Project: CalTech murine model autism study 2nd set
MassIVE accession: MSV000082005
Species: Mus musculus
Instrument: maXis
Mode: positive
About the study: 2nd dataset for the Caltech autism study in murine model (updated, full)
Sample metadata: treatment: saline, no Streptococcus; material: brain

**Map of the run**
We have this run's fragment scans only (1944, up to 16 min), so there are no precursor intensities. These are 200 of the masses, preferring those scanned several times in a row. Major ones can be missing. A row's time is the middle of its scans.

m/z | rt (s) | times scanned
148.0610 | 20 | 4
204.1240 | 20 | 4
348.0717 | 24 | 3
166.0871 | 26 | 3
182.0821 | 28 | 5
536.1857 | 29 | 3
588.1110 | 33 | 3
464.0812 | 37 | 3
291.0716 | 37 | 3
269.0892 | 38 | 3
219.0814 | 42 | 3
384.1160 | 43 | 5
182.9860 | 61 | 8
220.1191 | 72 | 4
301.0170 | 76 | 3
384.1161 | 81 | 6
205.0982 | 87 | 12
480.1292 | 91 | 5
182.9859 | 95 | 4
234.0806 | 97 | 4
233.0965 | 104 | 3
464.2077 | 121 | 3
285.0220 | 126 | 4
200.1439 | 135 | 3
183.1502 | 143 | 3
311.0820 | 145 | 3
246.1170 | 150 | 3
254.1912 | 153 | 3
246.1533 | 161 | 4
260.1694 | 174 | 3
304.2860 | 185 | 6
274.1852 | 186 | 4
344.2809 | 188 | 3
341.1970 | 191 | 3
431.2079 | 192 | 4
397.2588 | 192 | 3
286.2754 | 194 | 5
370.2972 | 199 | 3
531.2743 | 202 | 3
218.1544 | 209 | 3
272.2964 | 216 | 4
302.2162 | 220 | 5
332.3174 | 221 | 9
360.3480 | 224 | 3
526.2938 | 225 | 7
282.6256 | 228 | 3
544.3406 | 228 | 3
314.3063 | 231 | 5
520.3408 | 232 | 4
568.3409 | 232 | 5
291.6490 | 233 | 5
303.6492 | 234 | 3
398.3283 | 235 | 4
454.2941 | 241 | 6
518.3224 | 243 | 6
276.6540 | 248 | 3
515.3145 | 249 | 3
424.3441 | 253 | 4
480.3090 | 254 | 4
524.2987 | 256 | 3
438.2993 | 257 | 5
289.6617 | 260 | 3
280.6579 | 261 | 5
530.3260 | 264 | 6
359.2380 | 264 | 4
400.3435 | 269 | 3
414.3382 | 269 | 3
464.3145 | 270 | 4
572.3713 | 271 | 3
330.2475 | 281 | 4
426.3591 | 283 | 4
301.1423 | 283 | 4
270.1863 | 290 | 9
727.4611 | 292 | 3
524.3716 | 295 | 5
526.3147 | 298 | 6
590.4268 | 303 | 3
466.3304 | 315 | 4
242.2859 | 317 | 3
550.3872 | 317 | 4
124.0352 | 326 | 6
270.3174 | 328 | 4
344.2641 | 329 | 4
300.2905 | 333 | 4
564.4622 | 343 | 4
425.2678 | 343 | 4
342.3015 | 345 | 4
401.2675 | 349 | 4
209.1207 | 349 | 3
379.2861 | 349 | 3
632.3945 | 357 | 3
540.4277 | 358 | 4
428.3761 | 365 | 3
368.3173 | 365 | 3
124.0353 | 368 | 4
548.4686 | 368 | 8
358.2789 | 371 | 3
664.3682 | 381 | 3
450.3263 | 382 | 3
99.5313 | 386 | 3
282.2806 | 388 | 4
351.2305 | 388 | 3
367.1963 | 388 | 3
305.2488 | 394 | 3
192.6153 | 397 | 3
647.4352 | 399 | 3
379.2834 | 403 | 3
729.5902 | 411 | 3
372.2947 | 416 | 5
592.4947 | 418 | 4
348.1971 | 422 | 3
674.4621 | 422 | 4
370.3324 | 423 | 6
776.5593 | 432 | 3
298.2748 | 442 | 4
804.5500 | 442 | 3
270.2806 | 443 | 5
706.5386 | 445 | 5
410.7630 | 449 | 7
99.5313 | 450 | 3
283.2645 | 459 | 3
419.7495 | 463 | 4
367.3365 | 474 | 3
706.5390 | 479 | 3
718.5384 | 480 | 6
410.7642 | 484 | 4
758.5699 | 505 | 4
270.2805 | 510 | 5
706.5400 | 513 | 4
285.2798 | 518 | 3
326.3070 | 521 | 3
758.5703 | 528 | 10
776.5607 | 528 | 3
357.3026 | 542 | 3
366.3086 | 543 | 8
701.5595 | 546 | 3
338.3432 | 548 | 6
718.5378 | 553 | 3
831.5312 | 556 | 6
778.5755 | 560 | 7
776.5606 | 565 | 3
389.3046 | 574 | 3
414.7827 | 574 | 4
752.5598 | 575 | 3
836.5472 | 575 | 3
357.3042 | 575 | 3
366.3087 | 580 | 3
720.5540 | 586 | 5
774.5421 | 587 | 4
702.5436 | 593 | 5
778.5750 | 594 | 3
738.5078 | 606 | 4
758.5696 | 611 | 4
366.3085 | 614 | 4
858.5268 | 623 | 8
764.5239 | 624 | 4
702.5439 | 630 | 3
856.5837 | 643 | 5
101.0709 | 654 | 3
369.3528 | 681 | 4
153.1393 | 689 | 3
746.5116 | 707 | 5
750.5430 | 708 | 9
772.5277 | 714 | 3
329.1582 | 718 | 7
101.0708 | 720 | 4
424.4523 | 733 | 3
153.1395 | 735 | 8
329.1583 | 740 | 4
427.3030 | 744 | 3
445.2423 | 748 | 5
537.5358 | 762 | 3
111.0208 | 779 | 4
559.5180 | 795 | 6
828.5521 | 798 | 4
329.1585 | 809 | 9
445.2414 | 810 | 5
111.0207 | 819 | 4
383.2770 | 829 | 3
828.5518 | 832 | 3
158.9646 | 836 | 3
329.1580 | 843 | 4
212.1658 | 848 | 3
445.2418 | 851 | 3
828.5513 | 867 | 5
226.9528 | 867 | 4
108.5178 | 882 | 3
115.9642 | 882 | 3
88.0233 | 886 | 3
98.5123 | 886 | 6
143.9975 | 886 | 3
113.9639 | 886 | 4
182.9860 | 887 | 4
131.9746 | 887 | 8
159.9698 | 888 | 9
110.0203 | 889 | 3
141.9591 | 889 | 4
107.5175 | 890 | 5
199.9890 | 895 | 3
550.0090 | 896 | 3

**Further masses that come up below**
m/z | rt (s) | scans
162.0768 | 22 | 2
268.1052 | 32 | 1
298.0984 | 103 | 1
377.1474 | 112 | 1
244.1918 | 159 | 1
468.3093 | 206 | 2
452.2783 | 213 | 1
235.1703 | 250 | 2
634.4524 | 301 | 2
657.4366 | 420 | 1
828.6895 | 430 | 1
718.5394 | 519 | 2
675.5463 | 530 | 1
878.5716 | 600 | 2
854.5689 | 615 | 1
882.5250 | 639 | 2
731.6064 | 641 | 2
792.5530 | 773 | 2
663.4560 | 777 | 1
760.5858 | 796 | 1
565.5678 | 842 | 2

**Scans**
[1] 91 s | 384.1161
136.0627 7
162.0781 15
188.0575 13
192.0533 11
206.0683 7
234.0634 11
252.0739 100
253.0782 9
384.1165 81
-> Level 2: S-N6-succinyladenosine | C14H17N5O8 | [M+H]+ | O=C(O)CC(Nc1ncnc2c1ncn2C1OC(CO)C(O)C1O)C(=O)O.
Annotated peaks: 384.1165: C14H18N5O8+ precursor; 252.0739: C9H10N5O4+ from *n1cnc2c(NC(CC(=O)O)C(=O)O)ncnc21; 234.0634: C9H8N5O3+; 206.0683: C8H8N5O2+; 192.0533: C9H8N2O3+•; 188.0575: C8H6N5O+; 162.0781: C7H8N5+; 136.0627: C5H6N5+ protonated adenine

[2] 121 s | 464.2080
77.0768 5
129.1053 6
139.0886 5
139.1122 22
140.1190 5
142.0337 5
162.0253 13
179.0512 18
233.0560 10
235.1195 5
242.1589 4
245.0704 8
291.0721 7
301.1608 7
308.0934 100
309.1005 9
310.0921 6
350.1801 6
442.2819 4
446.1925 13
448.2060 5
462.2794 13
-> Likely 4-hydroxynonenal glutathione, CCCCCC(O)C(CC=O)SCC(NC(=O)CCC(N)C(=O)O)C(=O)NCC(=O)O or a close isomer (C19H33N3O8S, [M+H]+).
Annotated peaks: 350.1801: C15H28NO8+; 309.1005: C12H21O7S+; 301.1608: C10H25N2O8+; 233.0560: C11H9N2O4+; 179.0512: C8H9N3S+•; 162.0253: C8H6N2S+•; 140.1190: C7H14N3+; 139.1122: C9H15O+

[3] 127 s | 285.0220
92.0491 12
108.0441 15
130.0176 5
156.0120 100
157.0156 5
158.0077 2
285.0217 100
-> Level 2: Sulfachloropyridazine | C10H9ClN4O2S | [M+H]+ | Clc1ccc(NS(=O)(=O)c2ccc(N)cc2)nn1 The isomer Sulfaclozine (Nc1ccc(S(=O)(=O)Nc2cncc(Cl)n2)cc1) fits about as well. Belongs to Benzenoids > Benzene and substituted derivatives.
Annotated peaks: 285.0217: C10H10ClN4O2S+ precursor; 156.0120: C6H6NO2S+; 130.0176: C4H5ClN3+; 108.0441: C6H6NO+; 92.0491: C6H6N+

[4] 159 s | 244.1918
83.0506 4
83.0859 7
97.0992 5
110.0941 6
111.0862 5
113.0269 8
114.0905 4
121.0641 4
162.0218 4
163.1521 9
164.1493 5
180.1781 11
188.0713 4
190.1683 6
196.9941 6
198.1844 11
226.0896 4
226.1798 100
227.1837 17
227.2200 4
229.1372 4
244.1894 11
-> [M+H]+ of C13H25NO3; a weak lead is N-Undecanoylglycine, CCCCCCCCCCC(=O)NCC(=O)O or something close to it. A better scan would help confirm this.
Annotated peaks: 244.1894: C13H26NO3+ precursor; 226.1798: C13H24NO2+ (loss of H2O); 121.0641: C8H9O+; 83.0859: C6H11+
Ranked candidates for C13H25NO3 [M+H]+: N-Undecanoylglycine, CCCCCCCCCCC(=O)NCC(=O)O 36%; something else 64%

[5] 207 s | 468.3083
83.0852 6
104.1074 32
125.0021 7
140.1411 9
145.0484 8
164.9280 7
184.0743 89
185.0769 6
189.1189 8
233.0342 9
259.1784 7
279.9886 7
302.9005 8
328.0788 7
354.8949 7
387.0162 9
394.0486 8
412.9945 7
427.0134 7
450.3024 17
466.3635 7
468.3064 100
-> Lipid: LPC 14:0 (C22H46NO7P, [M+H]+). The spectrum gives chain length, not branching or attachment site.
Annotated peaks: 468.3064: C22H47NO7P+ precursor; 184.0743: C5H15NO4P+; 104.1074: C5H14NO+; 83.0852: C6H11+

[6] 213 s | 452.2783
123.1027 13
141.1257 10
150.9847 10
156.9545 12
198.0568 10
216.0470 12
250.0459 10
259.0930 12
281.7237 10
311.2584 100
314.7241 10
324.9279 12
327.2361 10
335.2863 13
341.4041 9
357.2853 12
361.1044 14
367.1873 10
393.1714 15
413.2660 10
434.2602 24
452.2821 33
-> lysophosphatidylethanolamine; LPE 16:1; C21H42NO7P; [M+H]+. The chain is known only by its carbons and double bonds.
Annotated peaks: 452.2821: C21H43NO7P+ precursor; 413.2660: C19H42O7P+ (loss of C2HN); 367.1873: C16H32O7P+ (loss of C5H11N); 311.2584: C19H35O3+; 156.9545: CH2O7P+

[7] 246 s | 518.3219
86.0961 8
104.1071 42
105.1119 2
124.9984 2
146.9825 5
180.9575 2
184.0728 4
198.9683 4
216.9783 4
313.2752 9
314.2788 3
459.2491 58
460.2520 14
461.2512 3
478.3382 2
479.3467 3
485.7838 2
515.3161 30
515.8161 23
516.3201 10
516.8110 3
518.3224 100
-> Likely the lipid LPC 16:0 (C24H50NO7P, [M+Na]+).
Annotated peaks: 518.3224: C24H50NNaO7P+ precursor; 459.2491: C21H41NaO7P+ (loss of C3H9N); 313.2752: C19H37O3+; 146.9825: C2H5NaO4P+; 104.1071: C5H14NO+; 86.0961: C5H12N+

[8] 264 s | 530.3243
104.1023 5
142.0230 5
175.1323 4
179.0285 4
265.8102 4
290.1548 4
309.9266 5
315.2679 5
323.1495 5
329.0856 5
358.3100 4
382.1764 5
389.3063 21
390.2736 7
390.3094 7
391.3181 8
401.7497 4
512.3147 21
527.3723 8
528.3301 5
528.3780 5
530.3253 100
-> LPE 22:4, C27H48NO7P, [M+H]+; lysophosphatidylethanolamine by its class-specific fragments. Double-bond position and branching are not determined.
Annotated peaks: 530.3253: C27H49NO7P+ precursor; 512.3147: C27H47NO6P+ (loss of H2O); 389.3063: C25H41O3+; 358.3100: C24H40NO+; 315.2679: C22H35O+; 290.1548: C20H20NO+; 175.1323: C9H19O3+

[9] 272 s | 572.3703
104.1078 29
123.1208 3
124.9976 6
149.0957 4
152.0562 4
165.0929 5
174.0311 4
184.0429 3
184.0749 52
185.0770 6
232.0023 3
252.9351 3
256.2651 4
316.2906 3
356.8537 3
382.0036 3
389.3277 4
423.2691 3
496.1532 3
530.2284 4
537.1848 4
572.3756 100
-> Level 3: LPC 22:4 | C30H54NO7P | [M+H]+.
Annotated peaks: 572.3756: C30H55NO7P+ precursor; 256.2651: C16H34NO+; 174.0311: C6H9NO3P+; 149.0957: C10H13O+; 104.1078: C5H14NO+

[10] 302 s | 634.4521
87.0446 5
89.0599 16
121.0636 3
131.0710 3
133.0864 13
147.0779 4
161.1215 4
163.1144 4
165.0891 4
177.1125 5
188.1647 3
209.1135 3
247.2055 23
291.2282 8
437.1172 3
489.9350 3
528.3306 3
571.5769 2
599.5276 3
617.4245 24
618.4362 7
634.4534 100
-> Tentatively Nonoxynol-9, CCCCCCCCCc1ccc(OCCOCCOCCOCCOCCOCCOCCOCCOCCO)cc1 (C33H60O10, [M+NH4]+). Likely class: Phenol ethers.
Annotated peaks: 634.4534: C33H64NO10+ precursor; 617.4245: C33H61O10+ (loss of NH3); 247.2055: C17H27O+; 188.1647: C10H22NO2+; 177.1125: C8H17O4+; 133.0864: C6H13O3+; 131.0710: C6H11O3+; 89.0599: C4H9O2+; 87.0446: C4H7O2+
Ranked candidates for C33H60O10 [M+NH4]+: Nonoxynol-9, CCCCCCCCCc1ccc(OCCOCCOCCOCCOCCOCCOCCOCCOCCO)cc1 56%; something else 44%

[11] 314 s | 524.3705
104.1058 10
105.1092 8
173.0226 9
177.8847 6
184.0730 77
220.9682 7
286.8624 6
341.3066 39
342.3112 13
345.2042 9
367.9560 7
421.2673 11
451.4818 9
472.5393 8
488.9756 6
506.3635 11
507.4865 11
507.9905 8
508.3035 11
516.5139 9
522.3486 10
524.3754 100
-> Fragments are those of a lysophosphatidylcholine. Mass fits LPC 18:0, C26H54NO7P, as [M+H]+.
Annotated peaks: 524.3754: C26H55NO7P+ precursor; 506.3635: C26H53NO6P+ (loss of H2O); 345.2042: C14H34O7P+; 341.3066: C21H41O3+; 184.0730: C5H15NO4P+

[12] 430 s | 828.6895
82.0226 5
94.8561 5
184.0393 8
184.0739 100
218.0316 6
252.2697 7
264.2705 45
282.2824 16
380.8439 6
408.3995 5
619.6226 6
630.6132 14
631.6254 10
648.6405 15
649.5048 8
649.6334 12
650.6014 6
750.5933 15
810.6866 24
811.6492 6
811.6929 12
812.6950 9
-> Level 3: PC O-40:2 | C48H94NO7P | [M+H]+. Sum composition; the individual chains are not resolved.
Annotated peaks: 750.5933: C45H83O6P+•; 252.2697: C17H34N+; 184.0739: C5H15NO4P+; 184.0393: C11H6NO2+

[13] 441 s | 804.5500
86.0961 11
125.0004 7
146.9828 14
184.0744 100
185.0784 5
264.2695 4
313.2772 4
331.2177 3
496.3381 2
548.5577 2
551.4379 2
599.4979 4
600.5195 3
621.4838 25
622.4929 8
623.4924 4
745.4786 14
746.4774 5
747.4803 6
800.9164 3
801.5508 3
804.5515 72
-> [M+H]+ of PC 38:7, C46H78NO8P.
Annotated peaks: 804.5515: C46H79NO8P+ precursor; 746.4774: C42H69NO8P+ (loss of C4H10); 745.4786: C43H70O8P+ (loss of C3H9N); 621.4838: C34H70O7P+; 184.0744: C5H15NO4P+; 125.0004: C2H6O4P+; 86.0961: C5H12N+

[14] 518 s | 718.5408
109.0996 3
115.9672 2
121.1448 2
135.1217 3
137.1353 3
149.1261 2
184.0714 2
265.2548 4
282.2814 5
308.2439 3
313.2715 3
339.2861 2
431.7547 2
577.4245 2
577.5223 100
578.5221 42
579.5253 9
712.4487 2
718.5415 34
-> phosphatidylethanolamine; PE 34:1; C39H76NO8P; [M+H]+. Only the total of carbons and double bonds is known.
Annotated peaks: 718.5415: C39H77NO8P+ precursor; 577.5223: C37H69O4+

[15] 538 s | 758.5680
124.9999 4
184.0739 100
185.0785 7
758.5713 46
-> PC 34:2, C42H80NO8P, [M+H]+; phosphatidylcholine by its class-specific fragments.
Annotated peaks: 758.5713: C42H81NO8P+ precursor; 184.0739: C5H15NO4P+

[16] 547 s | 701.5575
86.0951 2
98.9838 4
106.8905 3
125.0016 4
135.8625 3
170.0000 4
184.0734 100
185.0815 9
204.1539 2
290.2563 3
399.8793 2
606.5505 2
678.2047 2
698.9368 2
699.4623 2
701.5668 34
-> Fragments are those of a sphingomyelin. Mass fits SM 34:2;O2, C39H77N2O6P, as [M+H]+. Only the total of carbons and double bonds is known.
Annotated peaks: 701.5668: C39H78N2O6P+ precursor; 184.0734: C5H15NO4P+

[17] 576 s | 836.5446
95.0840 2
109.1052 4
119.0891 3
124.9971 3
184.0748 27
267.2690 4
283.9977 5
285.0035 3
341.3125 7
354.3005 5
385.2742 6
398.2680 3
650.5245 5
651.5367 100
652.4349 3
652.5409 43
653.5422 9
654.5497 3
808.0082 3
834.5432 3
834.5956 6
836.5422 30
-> Fragments are those of a phosphatidylserine. Mass fits PS 40:6, C46H78NO10P, as [M+H]+. Sum composition; the individual chains are not resolved.
Annotated peaks: 836.5422: C46H79NO10P+ precursor; 651.5367: C43H71O4+; 385.2742: C25H37O3+; 354.3005: C21H40NO3+; 267.2690: C18H35O+

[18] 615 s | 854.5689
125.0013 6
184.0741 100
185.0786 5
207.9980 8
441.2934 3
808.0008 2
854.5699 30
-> Fragments are those of a phosphatidylcholine. Mass fits PC 42:10, C50H80NO8P, as [M+H]+. Only the total of carbons and double bonds is known.
Annotated peaks: 854.5699: C50H81NO8P+ precursor; 184.0741: C5H15NO4P+

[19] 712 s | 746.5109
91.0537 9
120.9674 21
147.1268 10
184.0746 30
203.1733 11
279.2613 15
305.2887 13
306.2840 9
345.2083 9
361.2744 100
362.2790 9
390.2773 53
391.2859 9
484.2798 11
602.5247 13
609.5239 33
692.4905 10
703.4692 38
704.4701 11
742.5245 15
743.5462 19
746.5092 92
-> Likely the lipid PE O-38:8 (C43H72NO7P, [M+H]+). A better scan would help confirm this.
Annotated peaks: 746.5092: C43H73NO7P+ precursor; 703.4692: C41H68O7P+ (loss of C2H5N); 609.5239: C41H69O3+; 391.2859: C24H39O4+; 390.2773: C20H41NO4P+; 361.2744: C23H37O3+; 345.2083: C21H29O4+; 184.0746: C5H15NO4P+; 91.0537: C7H7+

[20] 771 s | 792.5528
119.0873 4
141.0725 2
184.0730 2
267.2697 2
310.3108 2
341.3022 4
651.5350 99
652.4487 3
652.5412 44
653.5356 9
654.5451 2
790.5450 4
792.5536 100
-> PE 40:6, C45H78NO8P, [M+H]+; phosphatidylethanolamine by its class-specific fragments. Sum composition; the individual chains are not resolved.
Annotated peaks: 792.5536: C45H79NO8P+ precursor; 651.5350: C43H71O4+

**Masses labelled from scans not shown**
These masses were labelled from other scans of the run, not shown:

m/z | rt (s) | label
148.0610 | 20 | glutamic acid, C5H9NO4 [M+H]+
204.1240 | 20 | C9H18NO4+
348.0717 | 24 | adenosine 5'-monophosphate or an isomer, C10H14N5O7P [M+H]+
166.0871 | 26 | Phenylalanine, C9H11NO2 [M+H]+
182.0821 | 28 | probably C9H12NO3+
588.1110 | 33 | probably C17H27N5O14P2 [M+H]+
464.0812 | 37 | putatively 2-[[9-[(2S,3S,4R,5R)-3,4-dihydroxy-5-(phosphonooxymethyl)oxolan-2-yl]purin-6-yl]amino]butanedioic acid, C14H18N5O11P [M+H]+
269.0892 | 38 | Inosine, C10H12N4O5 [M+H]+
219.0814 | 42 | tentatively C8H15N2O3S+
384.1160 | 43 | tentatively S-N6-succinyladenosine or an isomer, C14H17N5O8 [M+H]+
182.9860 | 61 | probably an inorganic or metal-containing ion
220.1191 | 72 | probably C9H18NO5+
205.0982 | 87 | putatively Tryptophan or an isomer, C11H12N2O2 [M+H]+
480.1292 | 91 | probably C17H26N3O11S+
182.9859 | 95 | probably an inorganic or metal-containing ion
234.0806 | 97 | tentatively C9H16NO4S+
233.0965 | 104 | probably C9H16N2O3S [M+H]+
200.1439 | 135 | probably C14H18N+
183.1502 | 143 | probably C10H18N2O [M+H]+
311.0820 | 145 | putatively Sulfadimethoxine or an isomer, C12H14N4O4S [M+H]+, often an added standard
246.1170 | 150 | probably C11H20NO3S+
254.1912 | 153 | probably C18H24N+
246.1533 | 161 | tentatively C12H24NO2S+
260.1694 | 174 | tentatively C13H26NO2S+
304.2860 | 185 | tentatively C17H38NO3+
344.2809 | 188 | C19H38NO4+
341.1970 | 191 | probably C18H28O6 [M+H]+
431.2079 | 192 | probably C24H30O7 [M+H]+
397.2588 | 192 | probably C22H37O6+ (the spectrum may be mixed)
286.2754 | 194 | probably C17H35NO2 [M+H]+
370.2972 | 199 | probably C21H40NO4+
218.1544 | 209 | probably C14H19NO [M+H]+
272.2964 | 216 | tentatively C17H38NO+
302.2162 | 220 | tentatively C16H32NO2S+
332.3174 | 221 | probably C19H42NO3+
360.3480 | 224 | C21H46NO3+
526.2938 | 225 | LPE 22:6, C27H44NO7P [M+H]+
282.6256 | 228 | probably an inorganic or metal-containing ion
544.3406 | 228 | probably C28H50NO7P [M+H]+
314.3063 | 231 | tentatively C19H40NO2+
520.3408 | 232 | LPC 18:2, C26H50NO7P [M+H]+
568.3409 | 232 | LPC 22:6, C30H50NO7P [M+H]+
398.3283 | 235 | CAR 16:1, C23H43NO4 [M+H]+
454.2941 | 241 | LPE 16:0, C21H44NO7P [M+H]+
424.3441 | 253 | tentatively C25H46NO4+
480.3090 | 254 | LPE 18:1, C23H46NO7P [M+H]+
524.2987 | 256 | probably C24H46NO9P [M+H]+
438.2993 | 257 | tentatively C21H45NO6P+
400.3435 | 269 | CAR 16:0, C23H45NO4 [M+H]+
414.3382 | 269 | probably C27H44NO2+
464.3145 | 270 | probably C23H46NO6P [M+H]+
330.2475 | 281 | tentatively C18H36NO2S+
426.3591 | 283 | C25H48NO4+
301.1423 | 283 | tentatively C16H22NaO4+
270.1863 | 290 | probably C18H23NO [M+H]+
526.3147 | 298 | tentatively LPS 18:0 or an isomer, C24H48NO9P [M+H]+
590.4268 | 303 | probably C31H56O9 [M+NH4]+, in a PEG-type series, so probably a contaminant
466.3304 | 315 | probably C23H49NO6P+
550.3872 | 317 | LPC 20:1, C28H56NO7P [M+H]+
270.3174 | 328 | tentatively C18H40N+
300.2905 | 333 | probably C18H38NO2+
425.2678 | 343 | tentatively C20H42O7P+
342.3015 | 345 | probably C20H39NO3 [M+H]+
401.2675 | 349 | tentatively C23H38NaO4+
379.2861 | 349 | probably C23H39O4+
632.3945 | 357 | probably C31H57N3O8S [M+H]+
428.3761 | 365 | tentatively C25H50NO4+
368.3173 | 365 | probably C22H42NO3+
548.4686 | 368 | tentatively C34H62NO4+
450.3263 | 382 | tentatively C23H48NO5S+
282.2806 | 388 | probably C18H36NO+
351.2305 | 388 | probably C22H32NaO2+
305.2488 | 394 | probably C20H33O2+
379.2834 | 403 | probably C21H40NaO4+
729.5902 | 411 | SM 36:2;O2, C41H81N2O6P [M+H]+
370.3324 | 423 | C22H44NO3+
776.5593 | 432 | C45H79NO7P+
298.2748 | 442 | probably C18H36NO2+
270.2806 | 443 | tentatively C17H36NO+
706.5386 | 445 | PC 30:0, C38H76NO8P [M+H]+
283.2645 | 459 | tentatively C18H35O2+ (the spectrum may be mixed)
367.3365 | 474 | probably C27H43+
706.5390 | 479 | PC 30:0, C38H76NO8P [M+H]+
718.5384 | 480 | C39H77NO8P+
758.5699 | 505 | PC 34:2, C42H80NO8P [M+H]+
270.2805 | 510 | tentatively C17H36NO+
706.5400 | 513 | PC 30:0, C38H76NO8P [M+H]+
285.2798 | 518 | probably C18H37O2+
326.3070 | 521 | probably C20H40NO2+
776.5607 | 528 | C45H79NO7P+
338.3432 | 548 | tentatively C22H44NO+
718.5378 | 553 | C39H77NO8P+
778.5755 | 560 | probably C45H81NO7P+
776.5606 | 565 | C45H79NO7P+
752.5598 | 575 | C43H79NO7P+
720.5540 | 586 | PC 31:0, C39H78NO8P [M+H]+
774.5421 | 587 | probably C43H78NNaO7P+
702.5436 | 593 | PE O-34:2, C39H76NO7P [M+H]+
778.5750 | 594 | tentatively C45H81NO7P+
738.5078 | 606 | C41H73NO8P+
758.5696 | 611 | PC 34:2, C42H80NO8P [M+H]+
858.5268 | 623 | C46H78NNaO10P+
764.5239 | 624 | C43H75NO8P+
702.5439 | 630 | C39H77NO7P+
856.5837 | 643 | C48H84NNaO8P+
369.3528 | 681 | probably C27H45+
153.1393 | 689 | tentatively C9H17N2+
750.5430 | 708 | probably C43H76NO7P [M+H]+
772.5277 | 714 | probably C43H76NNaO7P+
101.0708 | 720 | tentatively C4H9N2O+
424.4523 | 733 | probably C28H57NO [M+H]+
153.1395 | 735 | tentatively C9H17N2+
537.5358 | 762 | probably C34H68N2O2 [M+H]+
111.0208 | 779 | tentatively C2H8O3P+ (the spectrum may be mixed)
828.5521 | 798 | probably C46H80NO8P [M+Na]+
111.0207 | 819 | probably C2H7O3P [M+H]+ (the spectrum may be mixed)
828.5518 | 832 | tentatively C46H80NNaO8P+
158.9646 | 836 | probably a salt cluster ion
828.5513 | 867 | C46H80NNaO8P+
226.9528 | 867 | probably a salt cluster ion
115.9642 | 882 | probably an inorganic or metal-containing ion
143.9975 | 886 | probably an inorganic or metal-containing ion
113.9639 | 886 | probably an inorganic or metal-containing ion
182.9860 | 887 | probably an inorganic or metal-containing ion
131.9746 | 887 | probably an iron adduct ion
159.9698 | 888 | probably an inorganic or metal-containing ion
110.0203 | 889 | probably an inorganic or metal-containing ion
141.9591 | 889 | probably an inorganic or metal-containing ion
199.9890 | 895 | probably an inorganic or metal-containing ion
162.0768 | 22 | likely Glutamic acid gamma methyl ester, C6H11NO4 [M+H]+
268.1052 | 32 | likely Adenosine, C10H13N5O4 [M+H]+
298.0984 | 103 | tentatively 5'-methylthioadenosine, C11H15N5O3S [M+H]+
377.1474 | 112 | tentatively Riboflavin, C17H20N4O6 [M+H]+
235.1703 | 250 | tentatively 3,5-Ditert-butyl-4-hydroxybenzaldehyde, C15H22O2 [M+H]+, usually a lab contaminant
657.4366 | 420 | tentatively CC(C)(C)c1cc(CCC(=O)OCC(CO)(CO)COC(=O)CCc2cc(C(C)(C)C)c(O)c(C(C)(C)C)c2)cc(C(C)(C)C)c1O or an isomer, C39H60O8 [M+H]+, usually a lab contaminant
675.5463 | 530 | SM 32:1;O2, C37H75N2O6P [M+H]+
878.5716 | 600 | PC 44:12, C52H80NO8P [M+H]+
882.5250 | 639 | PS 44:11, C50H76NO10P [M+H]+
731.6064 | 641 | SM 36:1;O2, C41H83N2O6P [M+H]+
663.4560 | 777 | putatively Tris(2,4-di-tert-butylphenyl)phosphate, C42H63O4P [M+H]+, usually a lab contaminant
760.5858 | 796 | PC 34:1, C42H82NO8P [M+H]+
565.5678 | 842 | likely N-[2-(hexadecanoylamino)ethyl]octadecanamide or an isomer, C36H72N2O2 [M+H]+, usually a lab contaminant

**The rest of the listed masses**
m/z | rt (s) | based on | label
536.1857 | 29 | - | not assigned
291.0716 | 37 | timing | probably [M+Na]+ of the molecule that gives 269.0892 (Inosine)
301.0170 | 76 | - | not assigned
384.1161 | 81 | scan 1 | putatively S-N6-succinyladenosine, C14H17N5O8 [M+H]+
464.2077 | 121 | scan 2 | likely 4-hydroxynonenal glutathione or an isomer, C19H33N3O8S [M+H]+
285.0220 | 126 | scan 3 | putatively Sulfachloropyridazine or an isomer, C10H9ClN4O2S [M+H]+, often an added standard
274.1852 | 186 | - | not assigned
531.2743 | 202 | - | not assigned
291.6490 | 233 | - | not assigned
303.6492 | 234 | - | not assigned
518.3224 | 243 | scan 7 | likely LPC 16:0, C24H50NO7P [M+Na]+
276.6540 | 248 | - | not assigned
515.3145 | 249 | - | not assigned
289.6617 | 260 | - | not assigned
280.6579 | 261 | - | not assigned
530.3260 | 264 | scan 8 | LPE 22:4, C27H48NO7P [M+H]+
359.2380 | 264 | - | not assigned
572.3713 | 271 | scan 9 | LPC 22:4, C30H54NO7P [M+H]+
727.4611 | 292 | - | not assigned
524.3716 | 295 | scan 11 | LPC 18:0, C26H54NO7P [M+H]+
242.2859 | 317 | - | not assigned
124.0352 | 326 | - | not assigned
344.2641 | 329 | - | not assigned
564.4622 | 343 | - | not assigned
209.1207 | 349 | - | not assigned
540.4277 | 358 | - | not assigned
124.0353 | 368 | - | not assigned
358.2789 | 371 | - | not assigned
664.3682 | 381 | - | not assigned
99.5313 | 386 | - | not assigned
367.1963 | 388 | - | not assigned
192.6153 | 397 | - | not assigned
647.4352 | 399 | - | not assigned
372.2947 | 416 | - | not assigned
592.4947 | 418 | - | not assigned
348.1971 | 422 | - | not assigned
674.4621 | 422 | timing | probably [M+NH4]+ of the molecule that gives 657.4366 (C39H60O8), usually a lab contaminant
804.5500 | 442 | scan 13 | PC 38:7, C46H78NO8P [M+H]+
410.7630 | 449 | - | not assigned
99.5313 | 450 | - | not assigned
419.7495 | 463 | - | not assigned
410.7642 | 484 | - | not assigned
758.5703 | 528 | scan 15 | PC 34:2, C42H80NO8P [M+H]+
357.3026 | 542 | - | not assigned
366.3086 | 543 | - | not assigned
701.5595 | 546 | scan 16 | SM 34:2;O2, C39H77N2O6P [M+H]+
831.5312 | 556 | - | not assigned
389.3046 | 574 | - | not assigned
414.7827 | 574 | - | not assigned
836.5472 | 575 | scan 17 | PS 40:6, C46H78NO10P [M+H]+
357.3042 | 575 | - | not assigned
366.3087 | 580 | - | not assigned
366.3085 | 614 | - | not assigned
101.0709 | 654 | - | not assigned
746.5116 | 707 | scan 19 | likely PE O-38:8, C43H72NO7P [M+H]+
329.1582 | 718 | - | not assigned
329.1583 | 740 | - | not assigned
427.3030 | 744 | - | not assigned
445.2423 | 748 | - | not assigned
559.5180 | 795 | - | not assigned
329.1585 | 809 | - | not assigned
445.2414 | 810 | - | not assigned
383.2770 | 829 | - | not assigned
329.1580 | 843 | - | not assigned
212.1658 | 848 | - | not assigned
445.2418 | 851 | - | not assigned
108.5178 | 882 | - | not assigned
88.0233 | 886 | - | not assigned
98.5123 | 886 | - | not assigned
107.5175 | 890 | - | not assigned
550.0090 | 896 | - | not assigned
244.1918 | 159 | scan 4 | tentatively N-Undecanoylglycine or an isomer, C13H25NO3 [M+H]+
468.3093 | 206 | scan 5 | LPC 14:0, C22H46NO7P [M+H]+
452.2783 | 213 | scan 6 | LPE 16:1, C21H42NO7P [M+H]+
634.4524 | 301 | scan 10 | tentatively Nonoxynol-9, C33H60O10 [M+NH4]+, usually a lab contaminant
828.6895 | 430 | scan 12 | PC O-40:2, C48H94NO7P [M+H]+
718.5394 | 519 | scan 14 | PE 34:1, C39H76NO8P [M+H]+
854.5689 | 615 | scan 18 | PC 42:10, C50H80NO8P [M+H]+
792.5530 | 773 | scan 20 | PE 40:6, C45H78NO8P [M+H]+

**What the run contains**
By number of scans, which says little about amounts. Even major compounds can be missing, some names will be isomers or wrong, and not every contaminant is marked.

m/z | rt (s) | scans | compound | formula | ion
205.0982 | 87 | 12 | putatively Tryptophan or an isomer | C11H12N2O2 | [M+H]+
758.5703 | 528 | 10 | PC 34:2 | C42H80NO8P | [M+H]+
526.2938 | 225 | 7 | LPE 22:6 | C27H44NO7P | [M+H]+
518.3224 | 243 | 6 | likely LPC 16:0 | C24H50NO7P | [M+Na]+
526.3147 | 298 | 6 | tentatively LPS 18:0 or an isomer | C24H48NO9P | [M+H]+
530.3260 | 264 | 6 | LPE 22:4 | C27H48NO7P | [M+H]+
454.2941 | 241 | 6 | LPE 16:0 | C21H44NO7P | [M+H]+
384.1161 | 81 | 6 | putatively S-N6-succinyladenosine | C14H17N5O8 | [M+H]+
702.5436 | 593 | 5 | PE O-34:2 | C39H76NO7P | [M+H]+
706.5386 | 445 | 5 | PC 30:0 | C38H76NO8P | [M+H]+
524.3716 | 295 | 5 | LPC 18:0 | C26H54NO7P | [M+H]+
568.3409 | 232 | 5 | LPC 22:6 | C30H50NO7P | [M+H]+
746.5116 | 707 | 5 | likely PE O-38:8 | C43H72NO7P | [M+H]+
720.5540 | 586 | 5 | PC 31:0 | C39H78NO8P | [M+H]+
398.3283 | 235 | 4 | CAR 16:1 | C23H43NO4 | [M+H]+
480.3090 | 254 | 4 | LPE 18:1 | C23H46NO7P | [M+H]+
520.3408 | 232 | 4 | LPC 18:2 | C26H50NO7P | [M+H]+
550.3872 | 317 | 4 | LPC 20:1 | C28H56NO7P | [M+H]+
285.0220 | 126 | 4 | putatively Sulfachloropyridazine or an isomer, often an added standard | C10H9ClN4O2S | [M+H]+
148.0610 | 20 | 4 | glutamic acid | C5H9NO4 | [M+H]+
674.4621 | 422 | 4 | tentatively CC(C)(C)c1cc(CCC(=O)OCC(CO)(CO)COC(=O)CCc2cc(C(C)(C)C)c(O)c(C(C)(C)C)c2)cc(C(C)(C)C)c1O or an isomer, usually a lab contaminant | C39H60O8 | probably [M+NH4]+
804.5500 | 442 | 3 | PC 38:7 | C46H78NO8P | [M+H]+
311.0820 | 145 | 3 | putatively Sulfadimethoxine or an isomer, often an added standard | C12H14N4O4S | [M+H]+
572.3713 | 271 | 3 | LPC 22:4 | C30H54NO7P | [M+H]+
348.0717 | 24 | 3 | adenosine 5'-monophosphate or an isomer | C10H14N5O7P | [M+H]+
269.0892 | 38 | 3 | Inosine | C10H12N4O5 | [M+H]+
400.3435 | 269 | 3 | CAR 16:0 | C23H45NO4 | [M+H]+
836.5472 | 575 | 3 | PS 40:6 | C46H78NO10P | [M+H]+
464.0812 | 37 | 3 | putatively 2-[[9-[(2S,3S,4R,5R)-3,4-dihydroxy-5-(phosphonooxymethyl)oxolan-2-yl]purin-6-yl]amino]butanedioic acid | C14H18N5O11P | [M+H]+
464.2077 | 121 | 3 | likely 4-hydroxynonenal glutathione or an isomer | C19H33N3O8S | [M+H]+
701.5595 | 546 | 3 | SM 34:2;O2 | C39H77N2O6P | [M+H]+
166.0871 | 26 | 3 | Phenylalanine | C9H11NO2 | [M+H]+
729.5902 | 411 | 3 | SM 36:2;O2 | C41H81N2O6P | [M+H]+
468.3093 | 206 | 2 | LPC 14:0 | C22H46NO7P | [M+H]+
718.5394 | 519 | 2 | PE 34:1 | C39H76NO8P | [M+H]+
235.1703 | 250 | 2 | tentatively 3,5-Ditert-butyl-4-hydroxybenzaldehyde, usually a lab contaminant | C15H22O2 | [M+H]+
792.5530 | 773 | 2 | PE 40:6 | C45H78NO8P | [M+H]+
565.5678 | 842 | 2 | likely N-[2-(hexadecanoylamino)ethyl]octadecanamide or an isomer, usually a lab contaminant | C36H72N2O2 | [M+H]+
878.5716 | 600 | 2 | PC 44:12 | C52H80NO8P | [M+H]+
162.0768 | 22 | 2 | likely Glutamic acid gamma methyl ester | C6H11NO4 | [M+H]+
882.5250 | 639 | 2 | PS 44:11 | C50H76NO10P | [M+H]+
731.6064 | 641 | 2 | SM 36:1;O2 | C41H83N2O6P | [M+H]+
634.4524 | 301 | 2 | tentatively Nonoxynol-9, usually a lab contaminant | C33H60O10 | [M+NH4]+
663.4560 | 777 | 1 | putatively Tris(2,4-di-tert-butylphenyl)phosphate, usually a lab contaminant | C42H63O4P | [M+H]+
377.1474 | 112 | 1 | tentatively Riboflavin | C17H20N4O6 | [M+H]+
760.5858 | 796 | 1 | PC 34:1 | C42H82NO8P | [M+H]+
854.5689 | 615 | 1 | PC 42:10 | C50H80NO8P | [M+H]+
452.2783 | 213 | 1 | LPE 16:1 | C21H42NO7P | [M+H]+
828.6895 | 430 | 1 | PC O-40:2 | C48H94NO7P | [M+H]+
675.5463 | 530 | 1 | SM 32:1;O2 | C37H75N2O6P | [M+H]+
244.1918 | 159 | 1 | tentatively N-Undecanoylglycine or an isomer | C13H25NO3 | [M+H]+
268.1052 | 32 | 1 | likely Adenosine | C10H13N5O4 | [M+H]+
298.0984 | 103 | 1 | tentatively 5'-methylthioadenosine | C11H15N5O3S | [M+H]+